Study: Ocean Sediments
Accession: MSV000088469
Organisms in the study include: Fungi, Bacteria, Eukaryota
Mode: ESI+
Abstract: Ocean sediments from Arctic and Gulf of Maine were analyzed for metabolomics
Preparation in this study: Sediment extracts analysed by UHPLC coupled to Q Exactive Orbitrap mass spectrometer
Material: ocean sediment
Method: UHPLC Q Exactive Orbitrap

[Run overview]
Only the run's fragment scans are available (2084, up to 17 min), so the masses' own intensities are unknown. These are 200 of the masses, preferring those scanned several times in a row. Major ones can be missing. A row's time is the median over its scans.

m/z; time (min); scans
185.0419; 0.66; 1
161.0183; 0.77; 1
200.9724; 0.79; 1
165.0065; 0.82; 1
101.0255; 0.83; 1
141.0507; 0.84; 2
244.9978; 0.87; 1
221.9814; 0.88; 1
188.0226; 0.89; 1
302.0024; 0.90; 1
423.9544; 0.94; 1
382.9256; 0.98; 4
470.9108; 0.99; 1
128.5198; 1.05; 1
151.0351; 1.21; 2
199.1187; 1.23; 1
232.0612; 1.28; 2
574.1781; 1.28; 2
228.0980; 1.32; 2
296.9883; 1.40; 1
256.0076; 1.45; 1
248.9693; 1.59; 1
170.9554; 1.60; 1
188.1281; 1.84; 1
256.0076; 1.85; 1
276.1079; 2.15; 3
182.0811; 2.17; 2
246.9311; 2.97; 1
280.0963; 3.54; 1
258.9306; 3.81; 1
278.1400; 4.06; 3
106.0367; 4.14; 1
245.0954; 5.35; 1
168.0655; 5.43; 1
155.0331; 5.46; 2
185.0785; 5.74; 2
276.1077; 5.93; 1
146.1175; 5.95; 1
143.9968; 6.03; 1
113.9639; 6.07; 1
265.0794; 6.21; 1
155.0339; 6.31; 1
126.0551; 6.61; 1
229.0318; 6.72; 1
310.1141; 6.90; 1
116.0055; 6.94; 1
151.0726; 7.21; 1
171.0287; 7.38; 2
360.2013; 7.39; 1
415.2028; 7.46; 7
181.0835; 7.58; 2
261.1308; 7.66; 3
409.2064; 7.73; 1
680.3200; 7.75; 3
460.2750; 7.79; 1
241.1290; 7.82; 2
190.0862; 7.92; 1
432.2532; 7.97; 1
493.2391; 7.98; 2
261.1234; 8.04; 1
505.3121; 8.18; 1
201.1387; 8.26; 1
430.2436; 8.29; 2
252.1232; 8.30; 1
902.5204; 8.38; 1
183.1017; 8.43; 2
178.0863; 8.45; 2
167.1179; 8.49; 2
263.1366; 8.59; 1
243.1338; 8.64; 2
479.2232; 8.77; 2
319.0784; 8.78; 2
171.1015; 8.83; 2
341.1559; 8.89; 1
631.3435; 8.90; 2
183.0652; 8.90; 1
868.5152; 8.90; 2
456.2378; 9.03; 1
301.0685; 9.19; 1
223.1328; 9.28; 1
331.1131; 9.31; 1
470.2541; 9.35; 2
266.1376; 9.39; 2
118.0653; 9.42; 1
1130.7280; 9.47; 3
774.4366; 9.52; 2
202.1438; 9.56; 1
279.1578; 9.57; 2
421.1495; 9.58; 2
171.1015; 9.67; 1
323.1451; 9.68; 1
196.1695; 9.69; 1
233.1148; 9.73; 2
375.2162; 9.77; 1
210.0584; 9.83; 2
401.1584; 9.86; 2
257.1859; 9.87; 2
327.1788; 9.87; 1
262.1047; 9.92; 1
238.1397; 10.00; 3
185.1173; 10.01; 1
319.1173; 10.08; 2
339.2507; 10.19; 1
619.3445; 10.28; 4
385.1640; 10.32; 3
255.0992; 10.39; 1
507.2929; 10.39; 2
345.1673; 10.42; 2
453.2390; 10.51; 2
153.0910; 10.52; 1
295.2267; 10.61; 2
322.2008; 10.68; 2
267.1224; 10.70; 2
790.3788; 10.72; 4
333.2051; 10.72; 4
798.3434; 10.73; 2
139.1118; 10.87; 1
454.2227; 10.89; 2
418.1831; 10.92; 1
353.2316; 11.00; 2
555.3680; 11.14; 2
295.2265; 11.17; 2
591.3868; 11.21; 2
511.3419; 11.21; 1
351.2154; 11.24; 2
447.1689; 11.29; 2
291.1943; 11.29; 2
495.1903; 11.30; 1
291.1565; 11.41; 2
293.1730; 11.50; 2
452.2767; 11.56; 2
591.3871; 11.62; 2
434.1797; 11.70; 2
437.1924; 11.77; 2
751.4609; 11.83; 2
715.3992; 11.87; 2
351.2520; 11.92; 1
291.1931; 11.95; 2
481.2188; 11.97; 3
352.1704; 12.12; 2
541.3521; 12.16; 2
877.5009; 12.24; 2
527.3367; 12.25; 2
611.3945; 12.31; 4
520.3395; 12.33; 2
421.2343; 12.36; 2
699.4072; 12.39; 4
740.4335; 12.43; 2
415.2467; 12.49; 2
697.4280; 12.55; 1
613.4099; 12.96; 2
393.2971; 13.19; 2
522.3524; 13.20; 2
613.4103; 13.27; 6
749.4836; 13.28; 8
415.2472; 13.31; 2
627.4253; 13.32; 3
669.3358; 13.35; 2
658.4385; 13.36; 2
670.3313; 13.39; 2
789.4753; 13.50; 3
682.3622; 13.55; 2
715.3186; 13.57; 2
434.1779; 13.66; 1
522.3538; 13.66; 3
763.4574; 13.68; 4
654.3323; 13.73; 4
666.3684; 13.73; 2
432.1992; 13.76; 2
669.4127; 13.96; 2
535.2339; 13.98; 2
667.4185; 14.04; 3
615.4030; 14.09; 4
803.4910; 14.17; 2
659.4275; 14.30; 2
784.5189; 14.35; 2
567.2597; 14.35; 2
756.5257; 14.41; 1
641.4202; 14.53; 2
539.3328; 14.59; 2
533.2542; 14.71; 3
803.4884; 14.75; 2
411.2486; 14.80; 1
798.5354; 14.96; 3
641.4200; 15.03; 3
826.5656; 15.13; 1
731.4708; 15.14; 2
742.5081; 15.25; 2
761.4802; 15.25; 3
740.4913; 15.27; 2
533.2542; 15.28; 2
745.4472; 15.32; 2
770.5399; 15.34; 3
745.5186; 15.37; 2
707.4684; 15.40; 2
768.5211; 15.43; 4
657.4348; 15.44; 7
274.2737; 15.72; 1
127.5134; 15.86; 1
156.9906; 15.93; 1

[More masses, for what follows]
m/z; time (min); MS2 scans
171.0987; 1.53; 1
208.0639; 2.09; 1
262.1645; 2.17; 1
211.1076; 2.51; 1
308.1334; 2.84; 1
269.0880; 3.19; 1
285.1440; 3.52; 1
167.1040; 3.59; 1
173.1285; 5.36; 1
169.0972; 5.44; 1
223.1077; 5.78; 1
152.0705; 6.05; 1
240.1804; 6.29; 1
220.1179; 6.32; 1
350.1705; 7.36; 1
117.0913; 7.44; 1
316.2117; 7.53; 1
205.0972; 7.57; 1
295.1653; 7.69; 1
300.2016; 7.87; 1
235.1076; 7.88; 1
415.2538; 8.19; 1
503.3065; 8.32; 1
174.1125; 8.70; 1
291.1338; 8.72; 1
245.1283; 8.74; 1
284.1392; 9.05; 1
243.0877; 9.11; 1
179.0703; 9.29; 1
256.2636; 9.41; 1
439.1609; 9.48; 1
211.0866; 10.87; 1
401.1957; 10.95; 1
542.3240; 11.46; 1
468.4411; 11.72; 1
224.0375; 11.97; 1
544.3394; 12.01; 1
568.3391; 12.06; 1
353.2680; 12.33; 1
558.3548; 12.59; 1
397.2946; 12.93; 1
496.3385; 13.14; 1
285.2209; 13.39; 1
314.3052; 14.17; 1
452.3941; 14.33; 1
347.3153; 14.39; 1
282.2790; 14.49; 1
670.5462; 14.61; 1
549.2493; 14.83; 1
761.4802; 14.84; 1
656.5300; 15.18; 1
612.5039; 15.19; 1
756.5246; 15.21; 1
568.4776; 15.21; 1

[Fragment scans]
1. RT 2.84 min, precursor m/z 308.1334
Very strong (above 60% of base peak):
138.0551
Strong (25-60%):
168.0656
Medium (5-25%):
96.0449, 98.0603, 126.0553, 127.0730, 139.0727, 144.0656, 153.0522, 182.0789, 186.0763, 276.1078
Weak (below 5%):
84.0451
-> Tentatively COC1OC(CO)C(O)C(OC(C)C(=O)O)C1NC(C)=O or a related isomer (C12H21NO8, [M+H]+). Confidence 0.52. Class: Organooxygen compounds.
Peak formulas, by exact mass:
- 84.0451: C4H6NO+
- 96.0449: C5H6NO+
- 98.0603: C5H8NO+
- 126.0553: C6H8NO2+
- 138.0551: C7H8NO2+
- 144.0656: C6H10NO3+
- 168.0656: C8H10NO3+
- 186.0763: C8H12NO4+
- 276.1078: C11H18NO7+
Ranked candidates for C12H21NO8 [M+H]+:
- 45% COC1OC(CO)C(O)C(OC(C)C(=O)O)C1NC(C)=O
- 55% not listed

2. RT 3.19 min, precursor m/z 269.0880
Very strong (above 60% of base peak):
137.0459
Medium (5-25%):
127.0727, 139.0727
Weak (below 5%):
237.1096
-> Tentatively Inosine, O=c1nc[nH]c2c1ncn2C1OC(CO)C(O)C1O or a related isomer (C10H12N4O5, [M+H]+). Confidence 0.55.
Peak formulas, by exact mass:
- 137.0459: C5H5N4O+
Ranked candidates for C10H12N4O5 [M+H]+:
- 48% Inosine, O=c1nc[nH]c2c1ncn2C1OC(CO)C(O)C1O
- 19% Allopurinol riboside, OCC1OC(n2ncc3c(O)ncnc32)C(O)C1O
- 33% not listed

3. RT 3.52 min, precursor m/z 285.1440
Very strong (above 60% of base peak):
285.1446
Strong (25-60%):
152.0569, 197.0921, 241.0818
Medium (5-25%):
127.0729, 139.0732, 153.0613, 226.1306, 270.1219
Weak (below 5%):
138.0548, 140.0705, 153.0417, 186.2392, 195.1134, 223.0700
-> [M+H]+ of C13H20N2O5, probably Palythene, CC=CNC1=C(OC)C(=NCC(=O)O)CC(O)(CO)C1. Confidence 0.83. Class: Carboxylic acids and derivatives.
Peak formulas, by exact mass:
- 138.0548: C7H8NO2+
- 140.0705: C7H10NO2+
- 195.1134: C10H15N2O2+
- 197.0921: C9H13N2O3+
- 241.0818: C10H13N2O5+
- 270.1219: C12H18N2O5+•
- 285.1446: C13H21N2O5+ (precursor)
Ranked candidates for C13H20N2O5 [M+H]+:
- 83% Palythene, CC=CNC1=C(OC)C(=NCC(=O)O)CC(O)(CO)C1
- 17% not listed

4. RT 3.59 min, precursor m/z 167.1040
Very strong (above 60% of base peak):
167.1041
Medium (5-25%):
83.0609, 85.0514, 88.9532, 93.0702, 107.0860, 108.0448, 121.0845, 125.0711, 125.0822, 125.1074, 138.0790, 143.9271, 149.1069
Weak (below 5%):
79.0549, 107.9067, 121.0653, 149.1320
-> [M+H]+ of C6H10N6; probably Cyromazine, Nc1nc(N)nc(NC2CC2)n1 or a near isomer.

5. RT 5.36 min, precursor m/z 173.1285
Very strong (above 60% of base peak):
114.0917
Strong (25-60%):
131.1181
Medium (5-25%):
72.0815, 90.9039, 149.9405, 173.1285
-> [M+H]+, C8H16N2O2, C(CCNC(C)=O)CNC(C)=O, N-(4-acetamidobutyl)acetamide [level 2] No standard was run, so an isomer is possible. Belongs to Organic acids and derivatives > Carboxylic acids and derivatives.
Peak formulas, by exact mass:
- 72.0815: C4H10N+
- 114.0917: C6H12NO+ (*CCCCNC(C)=O)
- 131.1181: C6H15N2O+
- 173.1285: C8H17N2O2+ (precursor)

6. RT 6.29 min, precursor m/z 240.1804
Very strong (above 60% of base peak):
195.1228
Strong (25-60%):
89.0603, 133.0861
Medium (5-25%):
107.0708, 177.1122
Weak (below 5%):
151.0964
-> [M+NH4]+ of C10H22O5, probably 3,6,9,12-Tetraoxatetradecan-1-ol, CCOCCOCCOCCOCCO. Confidence 0.72.
Peak formulas, by exact mass:
- 89.0603: C4H9O2+
- 107.0708: C4H11O3+ (*OCCOCCO)
- 151.0964: C6H15O4+ (*OCCOCCOCCO)
- 177.1122: C8H17O4+
- 195.1228: C8H19O5+
Ranked candidates for C10H22O5 [M+NH4]+:
- 72% 3,6,9,12-Tetraoxatetradecan-1-ol, CCOCCOCCOCCOCCO
- 28% not listed

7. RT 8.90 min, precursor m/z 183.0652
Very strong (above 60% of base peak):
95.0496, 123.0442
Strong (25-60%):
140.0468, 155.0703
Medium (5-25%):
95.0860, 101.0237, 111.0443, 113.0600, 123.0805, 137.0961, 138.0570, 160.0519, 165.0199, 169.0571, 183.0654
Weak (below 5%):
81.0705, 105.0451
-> C9H10O4, [M+H]+: Syringaldehyde or an isomer (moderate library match). COc1cc(C=O)cc(OC)c1O.
Peak formulas, by exact mass:
- 95.0496: C6H7O+
- 111.0443: C6H7O2+
- 123.0442: C7H7O2+
- 140.0468: C7H8O3+•
- 155.0703: C8H11O3+
- 183.0654: C9H11O4+ (precursor)

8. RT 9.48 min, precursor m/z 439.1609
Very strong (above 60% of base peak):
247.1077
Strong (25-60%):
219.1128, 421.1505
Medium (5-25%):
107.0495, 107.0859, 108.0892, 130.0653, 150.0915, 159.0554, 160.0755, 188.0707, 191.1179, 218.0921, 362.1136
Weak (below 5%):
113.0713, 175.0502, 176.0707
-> Tentatively O-thaxtomin A, CN1C(=O)C(O)(Cc2ccccc2O)N(C)C(=O)C1Cc1c[nH]c2cccc([N+](=O)[O-])c12 or a related isomer (C22H22N4O6, [M+H]+). Confidence 0.51. Class: Carboxylic acids and derivatives.
Peak formulas, by exact mass:
- 107.0495: C7H7O+
- 107.0859: C8H11+
- 113.0713: C5H9N2O+
- 130.0653: C9H8N+
- 150.0915: C9H12NO+
- 159.0554: C9H7N2O+
- 160.0755: C10H10NO+
- 175.0502: C9H7N2O2+
- 176.0707: C10H10NO2+
- 188.0707: C11H10NO2+
- 191.1179: C11H15N2O+
- 218.0921: C11H12N3O2+
- 219.1128: C12H15N2O2+
- 247.1077: C13H15N2O3+
- 362.1136: C20H16N3O4+
- 421.1505: C22H21N4O5+

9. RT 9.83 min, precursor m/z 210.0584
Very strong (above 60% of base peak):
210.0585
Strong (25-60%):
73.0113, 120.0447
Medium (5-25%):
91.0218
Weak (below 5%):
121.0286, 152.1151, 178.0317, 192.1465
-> [M+H]+ of Aerugine (C10H11NO2S); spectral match. OCC1CSC(c2ccccc2O)=N1. (Benzenoids / Phenols).
Peak formulas, by exact mass:
- 73.0113: C3H5S+
- 91.0218: C3H7OS+
- 120.0447: C7H6NO+
- 121.0286: C7H5O2+
- 178.0317: C9H8NOS+
- 210.0585: C10H12NO2S+ (precursor)

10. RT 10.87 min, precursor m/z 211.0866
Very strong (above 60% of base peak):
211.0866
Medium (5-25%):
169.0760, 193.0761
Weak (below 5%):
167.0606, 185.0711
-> [M+H]+ of C13H10N2O, probably 1-acetyl beta carboline, CC(=O)c1nccc2c1[nH]c1ccccc12. Confidence 0.74.
Peak formulas, by exact mass:
- 167.0606: C11H7N2+
- 169.0760: C11H9N2+
- 185.0711: C11H9N2O+
- 193.0761: C13H9N2+
- 211.0866: C13H11N2O+ (precursor)
Ranked candidates for C13H10N2O [M+H]+:
- 74% 1-acetyl beta carboline, CC(=O)c1nccc2c1[nH]c1ccccc12
- 5% 1-(9H-pyrido[3,4-b]indol-4-yl)ethanone, CC(=O)c1cncc2[nH]c3ccccc3c12
- 21% not listed

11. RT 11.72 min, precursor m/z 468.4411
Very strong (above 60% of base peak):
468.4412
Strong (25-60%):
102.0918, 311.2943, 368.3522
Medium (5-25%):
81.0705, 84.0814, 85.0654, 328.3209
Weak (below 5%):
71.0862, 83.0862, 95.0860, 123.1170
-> [M+H]+ of C29H57NO3; probably CCCCCCCCCCCCCCCCCC(=O)OCCN1C(C)(C)CC(O)CC1(C)C or a near isomer. Confidence 0.71. Class: Fatty Acyls.
Peak formulas, by exact mass:
- 71.0862: C5H11+
- 81.0705: C6H9+
- 83.0862: C6H11+
- 84.0814: C5H10N+
- 85.0654: C5H9O+
- 95.0860: C7H11+
- 102.0918: C5H12NO+
- 123.1170: C9H15+
- 311.2943: C20H39O2+
- 328.3209: C20H42NO2+
- 368.3522: C23H46NO2+
- 468.4412: C29H58NO3+ (precursor)

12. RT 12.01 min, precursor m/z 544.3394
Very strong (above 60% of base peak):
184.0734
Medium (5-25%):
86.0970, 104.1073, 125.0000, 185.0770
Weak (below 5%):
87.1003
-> LPC 20:4, C28H50NO7P, [M+H]+; lysophosphatidylcholine by its class-specific fragments. The chain is known only by its carbons and double bonds.
Peak formulas, by exact mass:
- 86.0970: C5H12N+
- 104.1073: C5H14NO+
- 125.0000: C2H6O4P+
- 184.0734: C5H15NO4P+

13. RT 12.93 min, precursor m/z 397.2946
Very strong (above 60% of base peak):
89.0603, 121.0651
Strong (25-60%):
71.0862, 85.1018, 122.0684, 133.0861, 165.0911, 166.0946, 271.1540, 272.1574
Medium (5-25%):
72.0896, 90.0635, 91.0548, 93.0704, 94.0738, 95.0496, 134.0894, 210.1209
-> Tentatively nonoxynol 4, CCCCCCCCCc1ccc(OCCOCCOCCOCCO)cc1 or a related isomer (C23H40O5, [M+H]+). Confidence 0.51.
Peak formulas, by exact mass:
- 71.0862: C5H11+
- 85.1018: C6H13+
- 91.0548: C7H7+
- 93.0704: C7H9+
- 95.0496: C6H7O+
- 121.0651: C8H9O+
- 165.0911: C10H13O2+
- 271.1540: C14H23O5+
Ranked candidates for C23H40O5 [M+H]+:
- 28% nonoxynol 4, CCCCCCCCCc1ccc(OCCOCCOCCOCCO)cc1
- 9% CCCCCCC(C)(C)c1ccc(OCCOCCOCCOCCO)cc1
- 63% not listed

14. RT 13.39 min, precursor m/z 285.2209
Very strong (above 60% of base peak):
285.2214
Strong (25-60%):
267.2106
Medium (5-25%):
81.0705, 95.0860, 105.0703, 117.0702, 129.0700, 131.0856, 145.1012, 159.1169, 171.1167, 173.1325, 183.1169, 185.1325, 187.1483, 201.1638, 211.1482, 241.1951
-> Tentatively the lipid FA 20:5 (C20H30O2, [M+H-H2O]+). Confidence 0.51.
Peak formulas, by exact mass:
- 81.0705: C6H9+
- 95.0860: C7H11+
- 105.0703: C8H9+
- 117.0702: C9H9+
- 129.0700: C10H9+
- 131.0856: C10H11+
- 145.1012: C11H13+
- 159.1169: C12H15+
- 171.1167: C13H15+
- 173.1325: C13H17+
- 183.1169: C14H15+
- 185.1325: C14H17+
- 187.1483: C14H19+
- 201.1638: C15H21+
- 211.1482: C16H19+
- 241.1951: C18H25+
- 267.2106: C20H27+
- 285.2214: C20H29O+ (precursor)

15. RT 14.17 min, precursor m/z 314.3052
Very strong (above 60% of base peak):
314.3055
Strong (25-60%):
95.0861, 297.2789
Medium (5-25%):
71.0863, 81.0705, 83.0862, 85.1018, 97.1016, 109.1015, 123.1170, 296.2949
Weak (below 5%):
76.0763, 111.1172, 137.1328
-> C19H39NO2, [M+H]+: Heptadecanoyl Ethanolamide or an isomer (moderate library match). CCCCCCCCCCCCCCCCC(=O)NCCO In shorthand, NAE 17:0. Chain, branch and double-bond positions are not determined. Class: Organic nitrogen compounds / Organonitrogen compounds.
Peak formulas, by exact mass:
- 81.0705: C6H9+
- 83.0862: C6H11+
- 85.1018: C6H13+
- 95.0861: C7H11+
- 97.1016: C7H13+
- 109.1015: C8H13+
- 111.1172: C8H15+
- 123.1170: C9H15+
- 296.2949: C19H38NO+
- 297.2789: C19H37O2+
- 314.3055: C19H40NO2+ (precursor)

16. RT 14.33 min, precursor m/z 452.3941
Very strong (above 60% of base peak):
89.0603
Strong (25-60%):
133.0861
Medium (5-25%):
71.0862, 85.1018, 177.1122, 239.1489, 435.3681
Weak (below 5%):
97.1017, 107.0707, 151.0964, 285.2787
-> [M+NH4]+ of C24H50O6; probably CCCCCCCCCCCCCCOCCOCCOCCOCCOCCO or a near isomer. Confidence 0.72. Class: Organooxygen compounds.
Peak formulas, by exact mass:
- 71.0862: C5H11+
- 85.1018: C6H13+
- 97.1017: C7H13+
- 107.0707: C4H11O3+
- 151.0964: C6H15O4+
- 239.1489: C10H23O6+
- 435.3681: C24H51O6+

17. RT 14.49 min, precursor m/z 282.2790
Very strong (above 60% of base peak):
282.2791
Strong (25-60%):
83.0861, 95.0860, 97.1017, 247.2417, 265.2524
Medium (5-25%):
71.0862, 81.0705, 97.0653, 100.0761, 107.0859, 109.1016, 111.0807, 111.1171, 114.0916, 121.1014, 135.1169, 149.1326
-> Tentatively the lipid FA 18:1 amide (C18H35NO, [M+H]+). Confidence 0.52.
Peak formulas, by exact mass:
- 71.0862: C5H11+
- 81.0705: C6H9+
- 83.0861: C6H11+
- 95.0860: C7H11+
- 97.0653: C6H9O+
- 97.1017: C7H13+
- 100.0761: C5H10NO+
- 107.0859: C8H11+
- 109.1016: C8H13+
- 111.0807: C7H11O+
- 111.1171: C8H15+
- 114.0916: C6H12NO+
- 121.1014: C9H13+
- 135.1169: C10H15+
- 149.1326: C11H17+
- 247.2417: C18H31+
- 265.2524: C18H33O+
- 282.2791: C18H36NO+ (precursor)

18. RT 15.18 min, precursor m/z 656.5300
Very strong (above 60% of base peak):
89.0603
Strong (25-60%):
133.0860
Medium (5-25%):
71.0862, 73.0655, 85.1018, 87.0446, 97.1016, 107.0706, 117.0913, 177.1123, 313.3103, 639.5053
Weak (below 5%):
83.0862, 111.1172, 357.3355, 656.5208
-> Tentatively CCCCCCCCCCCCCCCCOCCOCCOCCOCCOCCOCCOCCOCCOCCO or a related isomer (C34H70O10, [M+NH4]+). Confidence 0.66. Class: Organooxygen compounds.
Peak formulas, by exact mass:
- 71.0862: C5H11+
- 73.0655: C4H9O+
- 83.0862: C6H11+
- 85.1018: C6H13+
- 87.0446: C4H7O2+
- 97.1016: C7H13+
- 107.0706: C4H11O3+
- 111.1172: C8H15+
- 117.0913: C6H13O2+
- 313.3103: C20H41O2+
- 639.5053: C34H71O10+

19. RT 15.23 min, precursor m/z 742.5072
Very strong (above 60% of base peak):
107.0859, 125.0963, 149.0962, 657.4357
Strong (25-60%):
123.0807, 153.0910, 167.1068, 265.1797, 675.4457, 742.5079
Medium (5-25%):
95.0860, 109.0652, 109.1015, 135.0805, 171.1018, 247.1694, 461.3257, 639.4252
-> Nigericin, COC1CC(CC2CCC(C)C(C(C)C(=O)O)O2)OC2(OC(C)(C3CCC(C)(C4OC(C5OC(O)(CO)C(C)CC5C)CC4C)O3)CC2C)C1C or a close isomer (C40H68O11, [M+NH4]+). Confidence 0.93.
Peak formulas, by exact mass:
- 95.0860: C7H11+
- 107.0859: C8H11+
- 109.0652: C7H9O+
- 109.1015: C8H13+
- 123.0807: C8H11O+
- 125.0963: C8H13O+
- 135.0805: C9H11O+
- 149.0962: C10H13O+
- 153.0910: C9H13O2+
- 167.1068: C10H15O2+
- 171.1018: C9H15O3+
- 247.1694: C16H23O2+
- 265.1797: C16H25O3+
- 639.4252: C39H59O7+
- 657.4357: C39H61O8+
- 742.5079: C40H72NO11+ (precursor)
Ranked candidates for C40H68O11 [M+NH4]+:
- 40% Nigericin, COC1CC(CC2CCC(C)C(C(C)C(=O)O)O2)OC2(OC(C)(C3CCC(C)(C4OC(C5OC(O)(CO)C(C)CC5C)CC4C)O3)CC2C)C1C
- 12% Abierixin, COC1CC(CC(O)CCC(C)C=C(C)C(=O)O)OC2(OC(C)(C3CCC(C)(C4OC(C5OC(O)(CO)C(C)CC5C)CC4C)O3)CC2C)C1C
- 4% CC1CC(C)C(O)(CO)OC1C1CC(C)C(C2(C)CCC(C3(C)CC(C)C4(OC(CC5CCC(C)C(C(C)C(=O)O)O5)CC(CO)C4C)O3)O2)O1
- 44% not listed

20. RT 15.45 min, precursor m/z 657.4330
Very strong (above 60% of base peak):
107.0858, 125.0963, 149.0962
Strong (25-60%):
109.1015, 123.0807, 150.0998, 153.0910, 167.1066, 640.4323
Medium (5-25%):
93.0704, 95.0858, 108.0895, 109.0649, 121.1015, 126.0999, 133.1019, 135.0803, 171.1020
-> Tentatively C=CC=CCCC1OC2CCC3(C)OC4C(O)CC5(C)OC(CCC=C(C)C(C)=CC=O)C(C)CC5OC4CC3OC2CCC1(C)O or a related isomer (C39H60O8, [M+H]+). Confidence 0.51.
Peak formulas, by exact mass:
- 93.0704: C7H9+
- 95.0858: C7H11+
- 107.0858: C8H11+
- 109.0649: C7H9O+
- 109.1015: C8H13+
- 121.1015: C9H13+
- 123.0807: C8H11O+
- 125.0963: C8H13O+
- 133.1019: C10H13+
- 135.0803: C9H11O+
- 149.0962: C10H13O+
- 153.0910: C9H13O2+
- 167.1066: C10H15O2+
- 171.1020: C9H15O3+
Ranked candidates for C39H60O8 [M+H]+:
- 18% C=CC=CCCC1OC2CCC3(C)OC4C(O)CC5(C)OC(CCC=C(C)C(C)=CC=O)C(C)CC5OC4CC3OC2CCC1(C)O
- 10% C=CC=CCCC1CC(C)(O)CC2OC3CC4OC5CC(C)C(CCC=C(C)C(C)=CC=O)OC5(C)CC(O)C4OC3(C)CCC2O1
- 72% not listed

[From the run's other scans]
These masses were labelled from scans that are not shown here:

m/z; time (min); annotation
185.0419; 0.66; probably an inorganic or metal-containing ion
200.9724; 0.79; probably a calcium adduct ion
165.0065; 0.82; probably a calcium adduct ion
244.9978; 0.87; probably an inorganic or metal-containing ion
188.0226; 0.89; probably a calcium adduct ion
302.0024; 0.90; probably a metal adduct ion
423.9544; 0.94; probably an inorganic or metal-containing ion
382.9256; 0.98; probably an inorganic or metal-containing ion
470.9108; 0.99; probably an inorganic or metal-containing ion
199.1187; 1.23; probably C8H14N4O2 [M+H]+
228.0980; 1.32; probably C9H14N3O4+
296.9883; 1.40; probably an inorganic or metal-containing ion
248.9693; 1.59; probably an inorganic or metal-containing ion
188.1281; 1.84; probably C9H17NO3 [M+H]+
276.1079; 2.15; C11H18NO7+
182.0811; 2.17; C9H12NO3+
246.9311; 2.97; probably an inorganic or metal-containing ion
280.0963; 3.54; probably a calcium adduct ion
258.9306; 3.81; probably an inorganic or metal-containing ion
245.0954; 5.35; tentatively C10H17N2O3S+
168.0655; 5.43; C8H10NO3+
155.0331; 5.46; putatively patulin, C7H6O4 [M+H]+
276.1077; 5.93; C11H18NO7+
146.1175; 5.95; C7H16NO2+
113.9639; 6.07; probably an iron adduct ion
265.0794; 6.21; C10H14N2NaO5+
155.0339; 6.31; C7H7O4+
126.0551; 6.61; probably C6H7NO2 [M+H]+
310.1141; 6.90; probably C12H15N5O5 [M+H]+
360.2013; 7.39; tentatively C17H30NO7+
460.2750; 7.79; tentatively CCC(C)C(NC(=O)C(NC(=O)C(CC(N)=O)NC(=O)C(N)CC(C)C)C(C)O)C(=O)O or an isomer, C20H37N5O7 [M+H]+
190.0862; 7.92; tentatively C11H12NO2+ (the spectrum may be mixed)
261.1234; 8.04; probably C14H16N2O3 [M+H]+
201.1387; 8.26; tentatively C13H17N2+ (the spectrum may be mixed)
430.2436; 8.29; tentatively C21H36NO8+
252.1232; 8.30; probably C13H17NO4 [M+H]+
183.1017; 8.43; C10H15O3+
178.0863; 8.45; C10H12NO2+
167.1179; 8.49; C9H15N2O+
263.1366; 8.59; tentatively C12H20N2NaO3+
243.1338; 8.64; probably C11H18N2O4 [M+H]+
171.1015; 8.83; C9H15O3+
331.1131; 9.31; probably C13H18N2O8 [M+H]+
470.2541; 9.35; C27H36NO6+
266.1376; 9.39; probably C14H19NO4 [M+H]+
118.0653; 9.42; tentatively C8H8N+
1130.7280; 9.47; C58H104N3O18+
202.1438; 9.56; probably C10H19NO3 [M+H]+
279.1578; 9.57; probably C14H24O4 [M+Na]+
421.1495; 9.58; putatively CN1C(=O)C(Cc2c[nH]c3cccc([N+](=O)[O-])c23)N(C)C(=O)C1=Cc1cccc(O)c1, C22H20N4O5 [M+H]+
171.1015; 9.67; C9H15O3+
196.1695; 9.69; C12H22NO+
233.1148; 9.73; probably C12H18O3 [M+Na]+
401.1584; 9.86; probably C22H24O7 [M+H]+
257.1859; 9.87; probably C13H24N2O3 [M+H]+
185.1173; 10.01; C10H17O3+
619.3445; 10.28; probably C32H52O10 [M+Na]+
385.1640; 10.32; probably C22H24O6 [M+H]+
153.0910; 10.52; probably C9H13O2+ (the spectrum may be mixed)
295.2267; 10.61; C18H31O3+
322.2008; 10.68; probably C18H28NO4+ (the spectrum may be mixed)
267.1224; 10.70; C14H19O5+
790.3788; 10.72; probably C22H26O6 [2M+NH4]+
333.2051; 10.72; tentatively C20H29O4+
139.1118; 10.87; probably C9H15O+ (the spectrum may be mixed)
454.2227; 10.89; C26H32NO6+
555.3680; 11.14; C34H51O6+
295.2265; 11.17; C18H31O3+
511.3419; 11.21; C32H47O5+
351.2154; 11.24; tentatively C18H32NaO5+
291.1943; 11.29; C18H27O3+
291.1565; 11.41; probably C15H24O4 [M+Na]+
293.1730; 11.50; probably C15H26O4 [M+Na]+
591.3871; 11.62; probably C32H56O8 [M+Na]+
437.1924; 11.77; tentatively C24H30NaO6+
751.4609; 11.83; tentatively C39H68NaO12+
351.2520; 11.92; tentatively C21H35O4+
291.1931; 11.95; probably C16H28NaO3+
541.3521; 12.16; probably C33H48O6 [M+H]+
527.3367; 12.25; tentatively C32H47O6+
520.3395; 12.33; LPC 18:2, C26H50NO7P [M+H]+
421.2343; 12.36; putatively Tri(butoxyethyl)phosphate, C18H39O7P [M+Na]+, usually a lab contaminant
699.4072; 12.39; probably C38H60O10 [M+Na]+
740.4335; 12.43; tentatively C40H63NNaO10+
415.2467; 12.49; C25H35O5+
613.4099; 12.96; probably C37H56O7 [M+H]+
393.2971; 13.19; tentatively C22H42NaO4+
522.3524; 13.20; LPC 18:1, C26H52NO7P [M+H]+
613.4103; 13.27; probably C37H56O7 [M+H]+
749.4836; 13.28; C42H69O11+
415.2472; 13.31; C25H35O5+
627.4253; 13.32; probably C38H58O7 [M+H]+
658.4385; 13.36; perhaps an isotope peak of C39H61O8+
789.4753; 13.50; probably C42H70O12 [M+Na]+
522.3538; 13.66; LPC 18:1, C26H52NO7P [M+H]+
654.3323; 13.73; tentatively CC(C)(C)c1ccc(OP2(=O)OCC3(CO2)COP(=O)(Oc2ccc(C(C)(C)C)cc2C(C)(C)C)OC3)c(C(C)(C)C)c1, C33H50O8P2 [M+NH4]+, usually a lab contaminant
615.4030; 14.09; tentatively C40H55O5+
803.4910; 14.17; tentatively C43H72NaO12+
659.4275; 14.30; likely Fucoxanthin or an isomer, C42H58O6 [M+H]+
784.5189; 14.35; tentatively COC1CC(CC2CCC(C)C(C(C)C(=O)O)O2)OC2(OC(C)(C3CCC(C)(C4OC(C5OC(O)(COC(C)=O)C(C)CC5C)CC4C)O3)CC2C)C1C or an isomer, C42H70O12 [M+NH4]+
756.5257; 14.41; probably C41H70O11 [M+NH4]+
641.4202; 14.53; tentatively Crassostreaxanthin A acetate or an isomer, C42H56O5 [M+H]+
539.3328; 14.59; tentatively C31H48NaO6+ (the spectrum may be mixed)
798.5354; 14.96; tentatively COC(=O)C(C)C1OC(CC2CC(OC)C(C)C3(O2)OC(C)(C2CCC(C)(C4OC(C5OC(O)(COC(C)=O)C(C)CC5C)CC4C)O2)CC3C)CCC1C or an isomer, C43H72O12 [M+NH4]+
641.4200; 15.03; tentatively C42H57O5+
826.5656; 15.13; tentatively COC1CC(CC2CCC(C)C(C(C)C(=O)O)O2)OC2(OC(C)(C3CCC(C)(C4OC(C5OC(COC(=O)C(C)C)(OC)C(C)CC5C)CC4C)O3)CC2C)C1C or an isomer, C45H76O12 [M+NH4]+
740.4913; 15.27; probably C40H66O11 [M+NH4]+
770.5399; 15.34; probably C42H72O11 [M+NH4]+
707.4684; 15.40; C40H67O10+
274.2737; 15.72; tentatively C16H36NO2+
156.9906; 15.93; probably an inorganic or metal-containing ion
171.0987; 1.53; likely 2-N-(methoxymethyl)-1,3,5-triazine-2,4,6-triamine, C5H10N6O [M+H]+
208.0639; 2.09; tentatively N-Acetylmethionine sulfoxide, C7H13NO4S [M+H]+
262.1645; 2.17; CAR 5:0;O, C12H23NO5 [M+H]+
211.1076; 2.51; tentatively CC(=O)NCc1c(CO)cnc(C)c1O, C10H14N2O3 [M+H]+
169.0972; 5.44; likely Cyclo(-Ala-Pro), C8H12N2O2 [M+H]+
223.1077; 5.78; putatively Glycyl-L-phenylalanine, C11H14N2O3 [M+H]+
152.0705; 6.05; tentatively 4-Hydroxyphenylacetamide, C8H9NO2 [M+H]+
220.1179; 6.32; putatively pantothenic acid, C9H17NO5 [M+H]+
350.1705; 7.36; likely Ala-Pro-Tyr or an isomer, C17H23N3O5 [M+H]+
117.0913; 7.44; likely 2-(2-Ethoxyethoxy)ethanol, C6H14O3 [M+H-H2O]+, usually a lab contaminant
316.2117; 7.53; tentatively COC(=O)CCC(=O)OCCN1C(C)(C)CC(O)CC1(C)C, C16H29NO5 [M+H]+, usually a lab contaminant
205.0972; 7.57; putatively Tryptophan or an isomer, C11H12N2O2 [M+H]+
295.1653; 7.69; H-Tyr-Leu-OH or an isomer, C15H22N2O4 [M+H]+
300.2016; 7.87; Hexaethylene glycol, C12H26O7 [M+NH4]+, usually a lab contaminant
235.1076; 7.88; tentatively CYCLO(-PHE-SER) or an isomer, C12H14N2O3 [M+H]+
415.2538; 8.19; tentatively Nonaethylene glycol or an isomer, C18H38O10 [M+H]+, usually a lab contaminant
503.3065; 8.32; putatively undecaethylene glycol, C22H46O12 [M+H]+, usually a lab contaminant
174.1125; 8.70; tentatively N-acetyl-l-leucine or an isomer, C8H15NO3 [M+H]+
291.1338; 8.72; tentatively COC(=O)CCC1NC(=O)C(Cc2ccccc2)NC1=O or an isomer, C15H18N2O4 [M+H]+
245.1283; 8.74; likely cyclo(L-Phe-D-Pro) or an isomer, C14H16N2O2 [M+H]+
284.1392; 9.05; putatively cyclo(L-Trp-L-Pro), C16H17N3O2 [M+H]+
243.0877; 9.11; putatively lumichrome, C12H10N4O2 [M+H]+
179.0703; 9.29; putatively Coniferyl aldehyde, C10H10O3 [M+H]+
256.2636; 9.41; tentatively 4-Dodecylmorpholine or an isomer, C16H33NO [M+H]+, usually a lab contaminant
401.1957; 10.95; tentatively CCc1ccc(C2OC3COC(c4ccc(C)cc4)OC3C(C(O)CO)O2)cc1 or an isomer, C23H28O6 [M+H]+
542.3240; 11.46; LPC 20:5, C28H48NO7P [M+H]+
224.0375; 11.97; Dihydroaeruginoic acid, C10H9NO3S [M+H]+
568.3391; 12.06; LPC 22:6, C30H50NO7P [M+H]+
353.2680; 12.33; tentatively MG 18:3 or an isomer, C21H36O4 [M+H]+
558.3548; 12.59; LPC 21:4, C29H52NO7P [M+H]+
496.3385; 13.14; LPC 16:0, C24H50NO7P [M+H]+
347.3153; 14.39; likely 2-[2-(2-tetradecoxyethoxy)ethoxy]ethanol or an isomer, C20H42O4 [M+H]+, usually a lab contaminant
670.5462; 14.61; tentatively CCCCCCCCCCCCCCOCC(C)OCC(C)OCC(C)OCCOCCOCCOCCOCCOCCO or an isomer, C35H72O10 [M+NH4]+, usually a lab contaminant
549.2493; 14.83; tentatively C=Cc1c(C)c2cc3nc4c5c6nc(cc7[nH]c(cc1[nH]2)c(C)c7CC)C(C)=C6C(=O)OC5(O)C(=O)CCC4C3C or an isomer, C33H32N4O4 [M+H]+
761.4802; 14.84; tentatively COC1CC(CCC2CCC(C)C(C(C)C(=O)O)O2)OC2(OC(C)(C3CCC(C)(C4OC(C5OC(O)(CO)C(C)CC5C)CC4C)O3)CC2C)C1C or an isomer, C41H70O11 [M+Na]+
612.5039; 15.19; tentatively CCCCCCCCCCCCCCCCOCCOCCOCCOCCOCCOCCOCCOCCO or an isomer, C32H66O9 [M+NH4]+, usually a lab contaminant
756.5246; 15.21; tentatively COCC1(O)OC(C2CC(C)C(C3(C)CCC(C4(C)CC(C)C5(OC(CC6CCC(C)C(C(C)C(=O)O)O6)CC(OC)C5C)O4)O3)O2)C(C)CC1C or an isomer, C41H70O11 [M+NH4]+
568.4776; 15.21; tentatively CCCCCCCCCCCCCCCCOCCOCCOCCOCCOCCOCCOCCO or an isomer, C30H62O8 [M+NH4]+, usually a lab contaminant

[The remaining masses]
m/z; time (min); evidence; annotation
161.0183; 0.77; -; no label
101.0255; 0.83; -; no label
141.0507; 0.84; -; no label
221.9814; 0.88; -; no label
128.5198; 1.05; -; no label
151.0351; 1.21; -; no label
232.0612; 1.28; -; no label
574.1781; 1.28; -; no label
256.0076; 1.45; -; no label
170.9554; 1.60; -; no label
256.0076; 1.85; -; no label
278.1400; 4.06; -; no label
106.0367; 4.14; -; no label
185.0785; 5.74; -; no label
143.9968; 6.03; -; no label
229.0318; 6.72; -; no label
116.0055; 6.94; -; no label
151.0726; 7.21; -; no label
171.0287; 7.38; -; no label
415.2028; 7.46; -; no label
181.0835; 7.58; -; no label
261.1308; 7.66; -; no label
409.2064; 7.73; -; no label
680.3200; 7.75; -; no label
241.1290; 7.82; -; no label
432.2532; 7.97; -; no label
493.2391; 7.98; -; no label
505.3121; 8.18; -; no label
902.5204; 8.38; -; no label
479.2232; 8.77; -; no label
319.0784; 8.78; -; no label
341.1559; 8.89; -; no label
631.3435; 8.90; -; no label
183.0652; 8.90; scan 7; tentatively Syringaldehyde or an isomer, C9H10O4 [M+H]+
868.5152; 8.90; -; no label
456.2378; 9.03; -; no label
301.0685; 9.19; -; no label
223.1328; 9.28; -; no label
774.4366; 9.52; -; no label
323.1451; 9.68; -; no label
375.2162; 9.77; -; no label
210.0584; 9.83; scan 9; putatively Aerugine, C10H11NO2S [M+H]+
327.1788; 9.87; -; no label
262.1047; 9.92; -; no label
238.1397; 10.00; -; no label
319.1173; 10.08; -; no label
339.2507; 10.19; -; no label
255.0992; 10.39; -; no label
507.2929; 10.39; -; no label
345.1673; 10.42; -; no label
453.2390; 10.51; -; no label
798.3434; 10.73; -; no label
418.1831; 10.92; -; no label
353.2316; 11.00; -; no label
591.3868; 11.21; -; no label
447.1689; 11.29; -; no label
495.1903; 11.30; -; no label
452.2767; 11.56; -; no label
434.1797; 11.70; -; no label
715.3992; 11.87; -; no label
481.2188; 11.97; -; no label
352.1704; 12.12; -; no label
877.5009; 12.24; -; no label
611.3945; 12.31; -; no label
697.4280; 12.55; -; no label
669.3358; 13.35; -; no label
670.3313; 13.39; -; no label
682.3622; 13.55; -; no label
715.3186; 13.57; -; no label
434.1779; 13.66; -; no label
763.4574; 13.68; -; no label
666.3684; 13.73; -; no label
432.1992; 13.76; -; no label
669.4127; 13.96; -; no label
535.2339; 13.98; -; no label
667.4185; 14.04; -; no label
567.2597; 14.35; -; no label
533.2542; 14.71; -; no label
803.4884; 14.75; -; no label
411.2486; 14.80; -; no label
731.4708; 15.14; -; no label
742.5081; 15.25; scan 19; Nigericin or an isomer, C40H68O11 [M+NH4]+
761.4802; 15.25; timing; probably [M+Na]+ of the molecule that gives 756.5246 (C41H70O11)
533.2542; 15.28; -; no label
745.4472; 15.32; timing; probably [M+Na]+ of the molecule that gives 740.4913 (C40H66O11)
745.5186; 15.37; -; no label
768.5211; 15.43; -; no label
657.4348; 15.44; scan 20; tentatively C=CC=CCCC1OC2CCC3(C)OC4C(O)CC5(C)OC(CCC=C(C)C(C)=CC=O)C(C)CC5OC4CC3OC2CCC1(C)O or an isomer, C39H60O8 [M+H]+
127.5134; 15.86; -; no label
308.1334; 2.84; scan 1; tentatively COC1OC(CO)C(O)C(OC(C)C(=O)O)C1NC(C)=O or an isomer, C12H21NO8 [M+H]+
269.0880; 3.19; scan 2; tentatively Inosine or an isomer, C10H12N4O5 [M+H]+
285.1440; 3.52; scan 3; likely Palythene, C13H20N2O5 [M+H]+
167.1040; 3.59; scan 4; likely Cyromazine or an isomer, C6H10N6 [M+H]+
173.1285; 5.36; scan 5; putatively N-(4-acetamidobutyl)acetamide, C8H16N2O2 [M+H]+
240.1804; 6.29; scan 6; likely 3,6,9,12-Tetraoxatetradecan-1-ol, C10H22O5 [M+NH4]+, usually a lab contaminant
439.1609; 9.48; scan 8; tentatively O-thaxtomin A or an isomer, C22H22N4O6 [M+H]+
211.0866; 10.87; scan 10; likely 1-acetyl beta carboline, C13H10N2O [M+H]+
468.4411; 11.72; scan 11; likely CCCCCCCCCCCCCCCCCC(=O)OCCN1C(C)(C)CC(O)CC1(C)C or an isomer, C29H57NO3 [M+H]+, usually a lab contaminant
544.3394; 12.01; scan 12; LPC 20:4, C28H50NO7P [M+H]+
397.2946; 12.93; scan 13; tentatively nonoxynol 4 or an isomer, C23H40O5 [M+H]+, usually a lab contaminant
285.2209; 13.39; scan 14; tentatively FA 20:5, C20H30O2 [M+H-H2O]+
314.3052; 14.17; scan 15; tentatively Heptadecanoyl Ethanolamide or an isomer, C19H39NO2 [M+H]+
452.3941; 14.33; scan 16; likely CCCCCCCCCCCCCCOCCOCCOCCOCCOCCO or an isomer, C24H50O6 [M+NH4]+, usually a lab contaminant
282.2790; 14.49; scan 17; tentatively FA 18:1 amide, C18H35NO [M+H]+, usually a lab contaminant
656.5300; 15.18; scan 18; tentatively CCCCCCCCCCCCCCCCOCCOCCOCCOCCOCCOCCOCCOCCOCCO or an isomer, C34H70O10 [M+NH4]+, usually a lab contaminant

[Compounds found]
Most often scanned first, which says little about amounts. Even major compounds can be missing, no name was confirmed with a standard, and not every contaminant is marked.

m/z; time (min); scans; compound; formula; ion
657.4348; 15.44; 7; tentatively C=CC=CCCC1OC2CCC3(C)OC4C(O)CC5(C)OC(CCC=C(C)C(C)=CC=O)C(C)CC5OC4CC3OC2CCC1(C)O or an isomer; C39H60O8; [M+H]+
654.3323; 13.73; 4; tentatively CC(C)(C)c1ccc(OP2(=O)OCC3(CO2)COP(=O)(Oc2ccc(C(C)(C)C)cc2C(C)(C)C)OC3)c(C(C)(C)C)c1, usually a lab contaminant; C33H50O8P2; [M+NH4]+
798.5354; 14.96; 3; tentatively COC(=O)C(C)C1OC(CC2CC(OC)C(C)C3(O2)OC(C)(C2CCC(C)(C4OC(C5OC(O)(COC(C)=O)C(C)CC5C)CC4C)O2)CC3C)CCC1C or an isomer; C43H72O12; [M+NH4]+
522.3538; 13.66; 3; LPC 18:1; C26H52NO7P; [M+H]+
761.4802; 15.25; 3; tentatively COCC1(O)OC(C2CC(C)C(C3(C)CCC(C4(C)CC(C)C5(OC(CC6CCC(C)C(C(C)C(=O)O)O6)CC(OC)C5C)O4)O3)O2)C(C)CC1C or an isomer; C41H70O11; probably [M+Na]+
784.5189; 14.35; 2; tentatively COC1CC(CC2CCC(C)C(C(C)C(=O)O)O2)OC2(OC(C)(C3CCC(C)(C4OC(C5OC(O)(COC(C)=O)C(C)CC5C)CC4C)O3)CC2C)C1C or an isomer; C42H70O12; [M+NH4]+
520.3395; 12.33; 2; LPC 18:2; C26H50NO7P; [M+H]+
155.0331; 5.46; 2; putatively patulin; C7H6O4; [M+H]+
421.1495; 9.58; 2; putatively CN1C(=O)C(Cc2c[nH]c3cccc([N+](=O)[O-])c23)N(C)C(=O)C1=Cc1cccc(O)c1; C22H20N4O5; [M+H]+
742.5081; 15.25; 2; Nigericin or an isomer; C40H68O11; [M+NH4]+
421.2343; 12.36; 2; putatively Tri(butoxyethyl)phosphate, usually a lab contaminant; C18H39O7P; [M+Na]+
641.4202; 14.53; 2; tentatively Crassostreaxanthin A acetate or an isomer; C42H56O5; [M+H]+
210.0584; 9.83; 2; putatively Aerugine; C10H11NO2S; [M+H]+
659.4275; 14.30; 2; likely Fucoxanthin or an isomer; C42H58O6; [M+H]+
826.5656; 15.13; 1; tentatively COC1CC(CC2CCC(C)C(C(C)C(=O)O)O2)OC2(OC(C)(C3CCC(C)(C4OC(C5OC(COC(=O)C(C)C)(OC)C(C)CC5C)CC4C)O3)CC2C)C1C or an isomer; C45H76O12; [M+NH4]+
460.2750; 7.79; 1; tentatively CCC(C)C(NC(=O)C(NC(=O)C(CC(N)=O)NC(=O)C(N)CC(C)C)C(C)O)C(=O)O or an isomer; C20H37N5O7; [M+H]+
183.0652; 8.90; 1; tentatively Syringaldehyde or an isomer; C9H10O4; [M+H]+
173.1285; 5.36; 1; putatively N-(4-acetamidobutyl)acetamide; C8H16N2O2; [M+H]+
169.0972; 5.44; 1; likely Cyclo(-Ala-Pro); C8H12N2O2; [M+H]+
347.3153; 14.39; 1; likely 2-[2-(2-tetradecoxyethoxy)ethoxy]ethanol or an isomer, usually a lab contaminant; C20H42O4; [M+H]+
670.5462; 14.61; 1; tentatively CCCCCCCCCCCCCCOCC(C)OCC(C)OCC(C)OCCOCCOCCOCCOCCOCCO or an isomer, usually a lab contaminant; C35H72O10; [M+NH4]+
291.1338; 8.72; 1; tentatively COC(=O)CCC1NC(=O)C(Cc2ccccc2)NC1=O or an isomer; C15H18N2O4; [M+H]+
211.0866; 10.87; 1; likely 1-acetyl beta carboline; C13H10N2O; [M+H]+
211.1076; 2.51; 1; tentatively CC(=O)NCc1c(CO)cnc(C)c1O; C10H14N2O3; [M+H]+
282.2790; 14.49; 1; tentatively FA 18:1 amide, usually a lab contaminant; C18H35NO; [M+H]+
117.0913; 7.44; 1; likely 2-(2-Ethoxyethoxy)ethanol, usually a lab contaminant; C6H14O3; [M+H-H2O]+
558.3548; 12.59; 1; LPC 21:4; C29H52NO7P; [M+H]+
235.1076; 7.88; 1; tentatively CYCLO(-PHE-SER) or an isomer; C12H14N2O3; [M+H]+
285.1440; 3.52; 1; likely Palythene; C13H20N2O5; [M+H]+
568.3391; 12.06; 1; LPC 22:6; C30H50NO7P; [M+H]+
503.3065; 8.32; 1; putatively undecaethylene glycol, usually a lab contaminant; C22H46O12; [M+H]+
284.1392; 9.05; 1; putatively cyclo(L-Trp-L-Pro); C16H17N3O2; [M+H]+
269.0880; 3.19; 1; tentatively Inosine or an isomer; C10H12N4O5; [M+H]+
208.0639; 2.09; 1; tentatively N-Acetylmethionine sulfoxide; C7H13NO4S; [M+H]+
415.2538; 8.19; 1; tentatively Nonaethylene glycol or an isomer, usually a lab contaminant; C18H38O10; [M+H]+
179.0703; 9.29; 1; putatively Coniferyl aldehyde; C10H10O3; [M+H]+
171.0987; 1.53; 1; likely 2-N-(methoxymethyl)-1,3,5-triazine-2,4,6-triamine; C5H10N6O; [M+H]+
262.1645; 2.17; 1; CAR 5:0;O; C12H23NO5; [M+H]+
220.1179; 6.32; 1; putatively pantothenic acid; C9H17NO5; [M+H]+
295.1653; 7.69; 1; H-Tyr-Leu-OH or an isomer; C15H22N2O4; [M+H]+
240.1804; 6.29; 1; likely 3,6,9,12-Tetraoxatetradecan-1-ol, usually a lab contaminant; C10H22O5; [M+NH4]+
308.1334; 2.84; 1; tentatively COC1OC(CO)C(O)C(OC(C)C(=O)O)C1NC(C)=O or an isomer; C12H21NO8; [M+H]+
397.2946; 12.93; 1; tentatively nonoxynol 4 or an isomer, usually a lab contaminant; C23H40O5; [M+H]+
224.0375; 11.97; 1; Dihydroaeruginoic acid; C10H9NO3S; [M+H]+
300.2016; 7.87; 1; Hexaethylene glycol, usually a lab contaminant; C12H26O7; [M+NH4]+
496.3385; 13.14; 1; LPC 16:0; C24H50NO7P; [M+H]+
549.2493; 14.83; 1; tentatively C=Cc1c(C)c2cc3nc4c5c6nc(cc7[nH]c(cc1[nH]2)c(C)c7CC)C(C)=C6C(=O)OC5(O)C(=O)CCC4C3C or an isomer; C33H32N4O4; [M+H]+
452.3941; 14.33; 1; likely CCCCCCCCCCCCCCOCCOCCOCCOCCOCCO or an isomer, usually a lab contaminant; C24H50O6; [M+NH4]+
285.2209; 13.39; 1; tentatively FA 20:5; C20H30O2; [M+H-H2O]+
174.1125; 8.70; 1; tentatively N-acetyl-l-leucine or an isomer; C8H15NO3; [M+H]+
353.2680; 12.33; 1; tentatively MG 18:3 or an isomer; C21H36O4; [M+H]+
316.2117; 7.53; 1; tentatively COC(=O)CCC(=O)OCCN1C(C)(C)CC(O)CC1(C)C, usually a lab contaminant; C16H29NO5; [M+H]+
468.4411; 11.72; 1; likely CCCCCCCCCCCCCCCCCC(=O)OCCN1C(C)(C)CC(O)CC1(C)C or an isomer, usually a lab contaminant; C29H57NO3; [M+H]+
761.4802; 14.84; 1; tentatively COC1CC(CCC2CCC(C)C(C(C)C(=O)O)O2)OC2(OC(C)(C3CCC(C)(C4OC(C5OC(O)(CO)C(C)CC5C)CC4C)O3)CC2C)C1C or an isomer; C41H70O11; [M+Na]+
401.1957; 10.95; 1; tentatively CCc1ccc(C2OC3COC(c4ccc(C)cc4)OC3C(C(O)CO)O2)cc1 or an isomer; C23H28O6; [M+H]+
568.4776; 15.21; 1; tentatively CCCCCCCCCCCCCCCCOCCOCCOCCOCCOCCOCCOCCO or an isomer, usually a lab contaminant; C30H62O8; [M+NH4]+
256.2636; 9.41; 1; tentatively 4-Dodecylmorpholine or an isomer, usually a lab contaminant; C16H33NO; [M+H]+
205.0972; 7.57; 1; putatively Tryptophan or an isomer; C11H12N2O2; [M+H]+
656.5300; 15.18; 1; tentatively CCCCCCCCCCCCCCCCOCCOCCOCCOCCOCCOCCOCCOCCOCCO or an isomer, usually a lab contaminant; C34H70O10; [M+NH4]+
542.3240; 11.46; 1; LPC 20:5; C28H48NO7P; [M+H]+
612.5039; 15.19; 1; tentatively CCCCCCCCCCCCCCCCOCCOCCOCCOCCOCCOCCOCCOCCO or an isomer, usually a lab contaminant; C32H66O9; [M+NH4]+
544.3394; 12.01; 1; LPC 20:4; C28H50NO7P; [M+H]+
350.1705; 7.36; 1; likely Ala-Pro-Tyr or an isomer; C17H23N3O5; [M+H]+
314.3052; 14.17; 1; tentatively Heptadecanoyl Ethanolamide or an isomer; C19H39NO2; [M+H]+
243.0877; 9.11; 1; putatively lumichrome; C12H10N4O2; [M+H]+
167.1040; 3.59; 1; likely Cyromazine or an isomer; C6H10N6; [M+H]+
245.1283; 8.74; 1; likely cyclo(L-Phe-D-Pro) or an isomer; C14H16N2O2; [M+H]+
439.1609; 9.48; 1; tentatively O-thaxtomin A or an isomer; C22H22N4O6; [M+H]+
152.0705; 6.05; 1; tentatively 4-Hydroxyphenylacetamide; C8H9NO2; [M+H]+
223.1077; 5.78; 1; putatively Glycyl-L-phenylalanine; C11H14N2O3; [M+H]+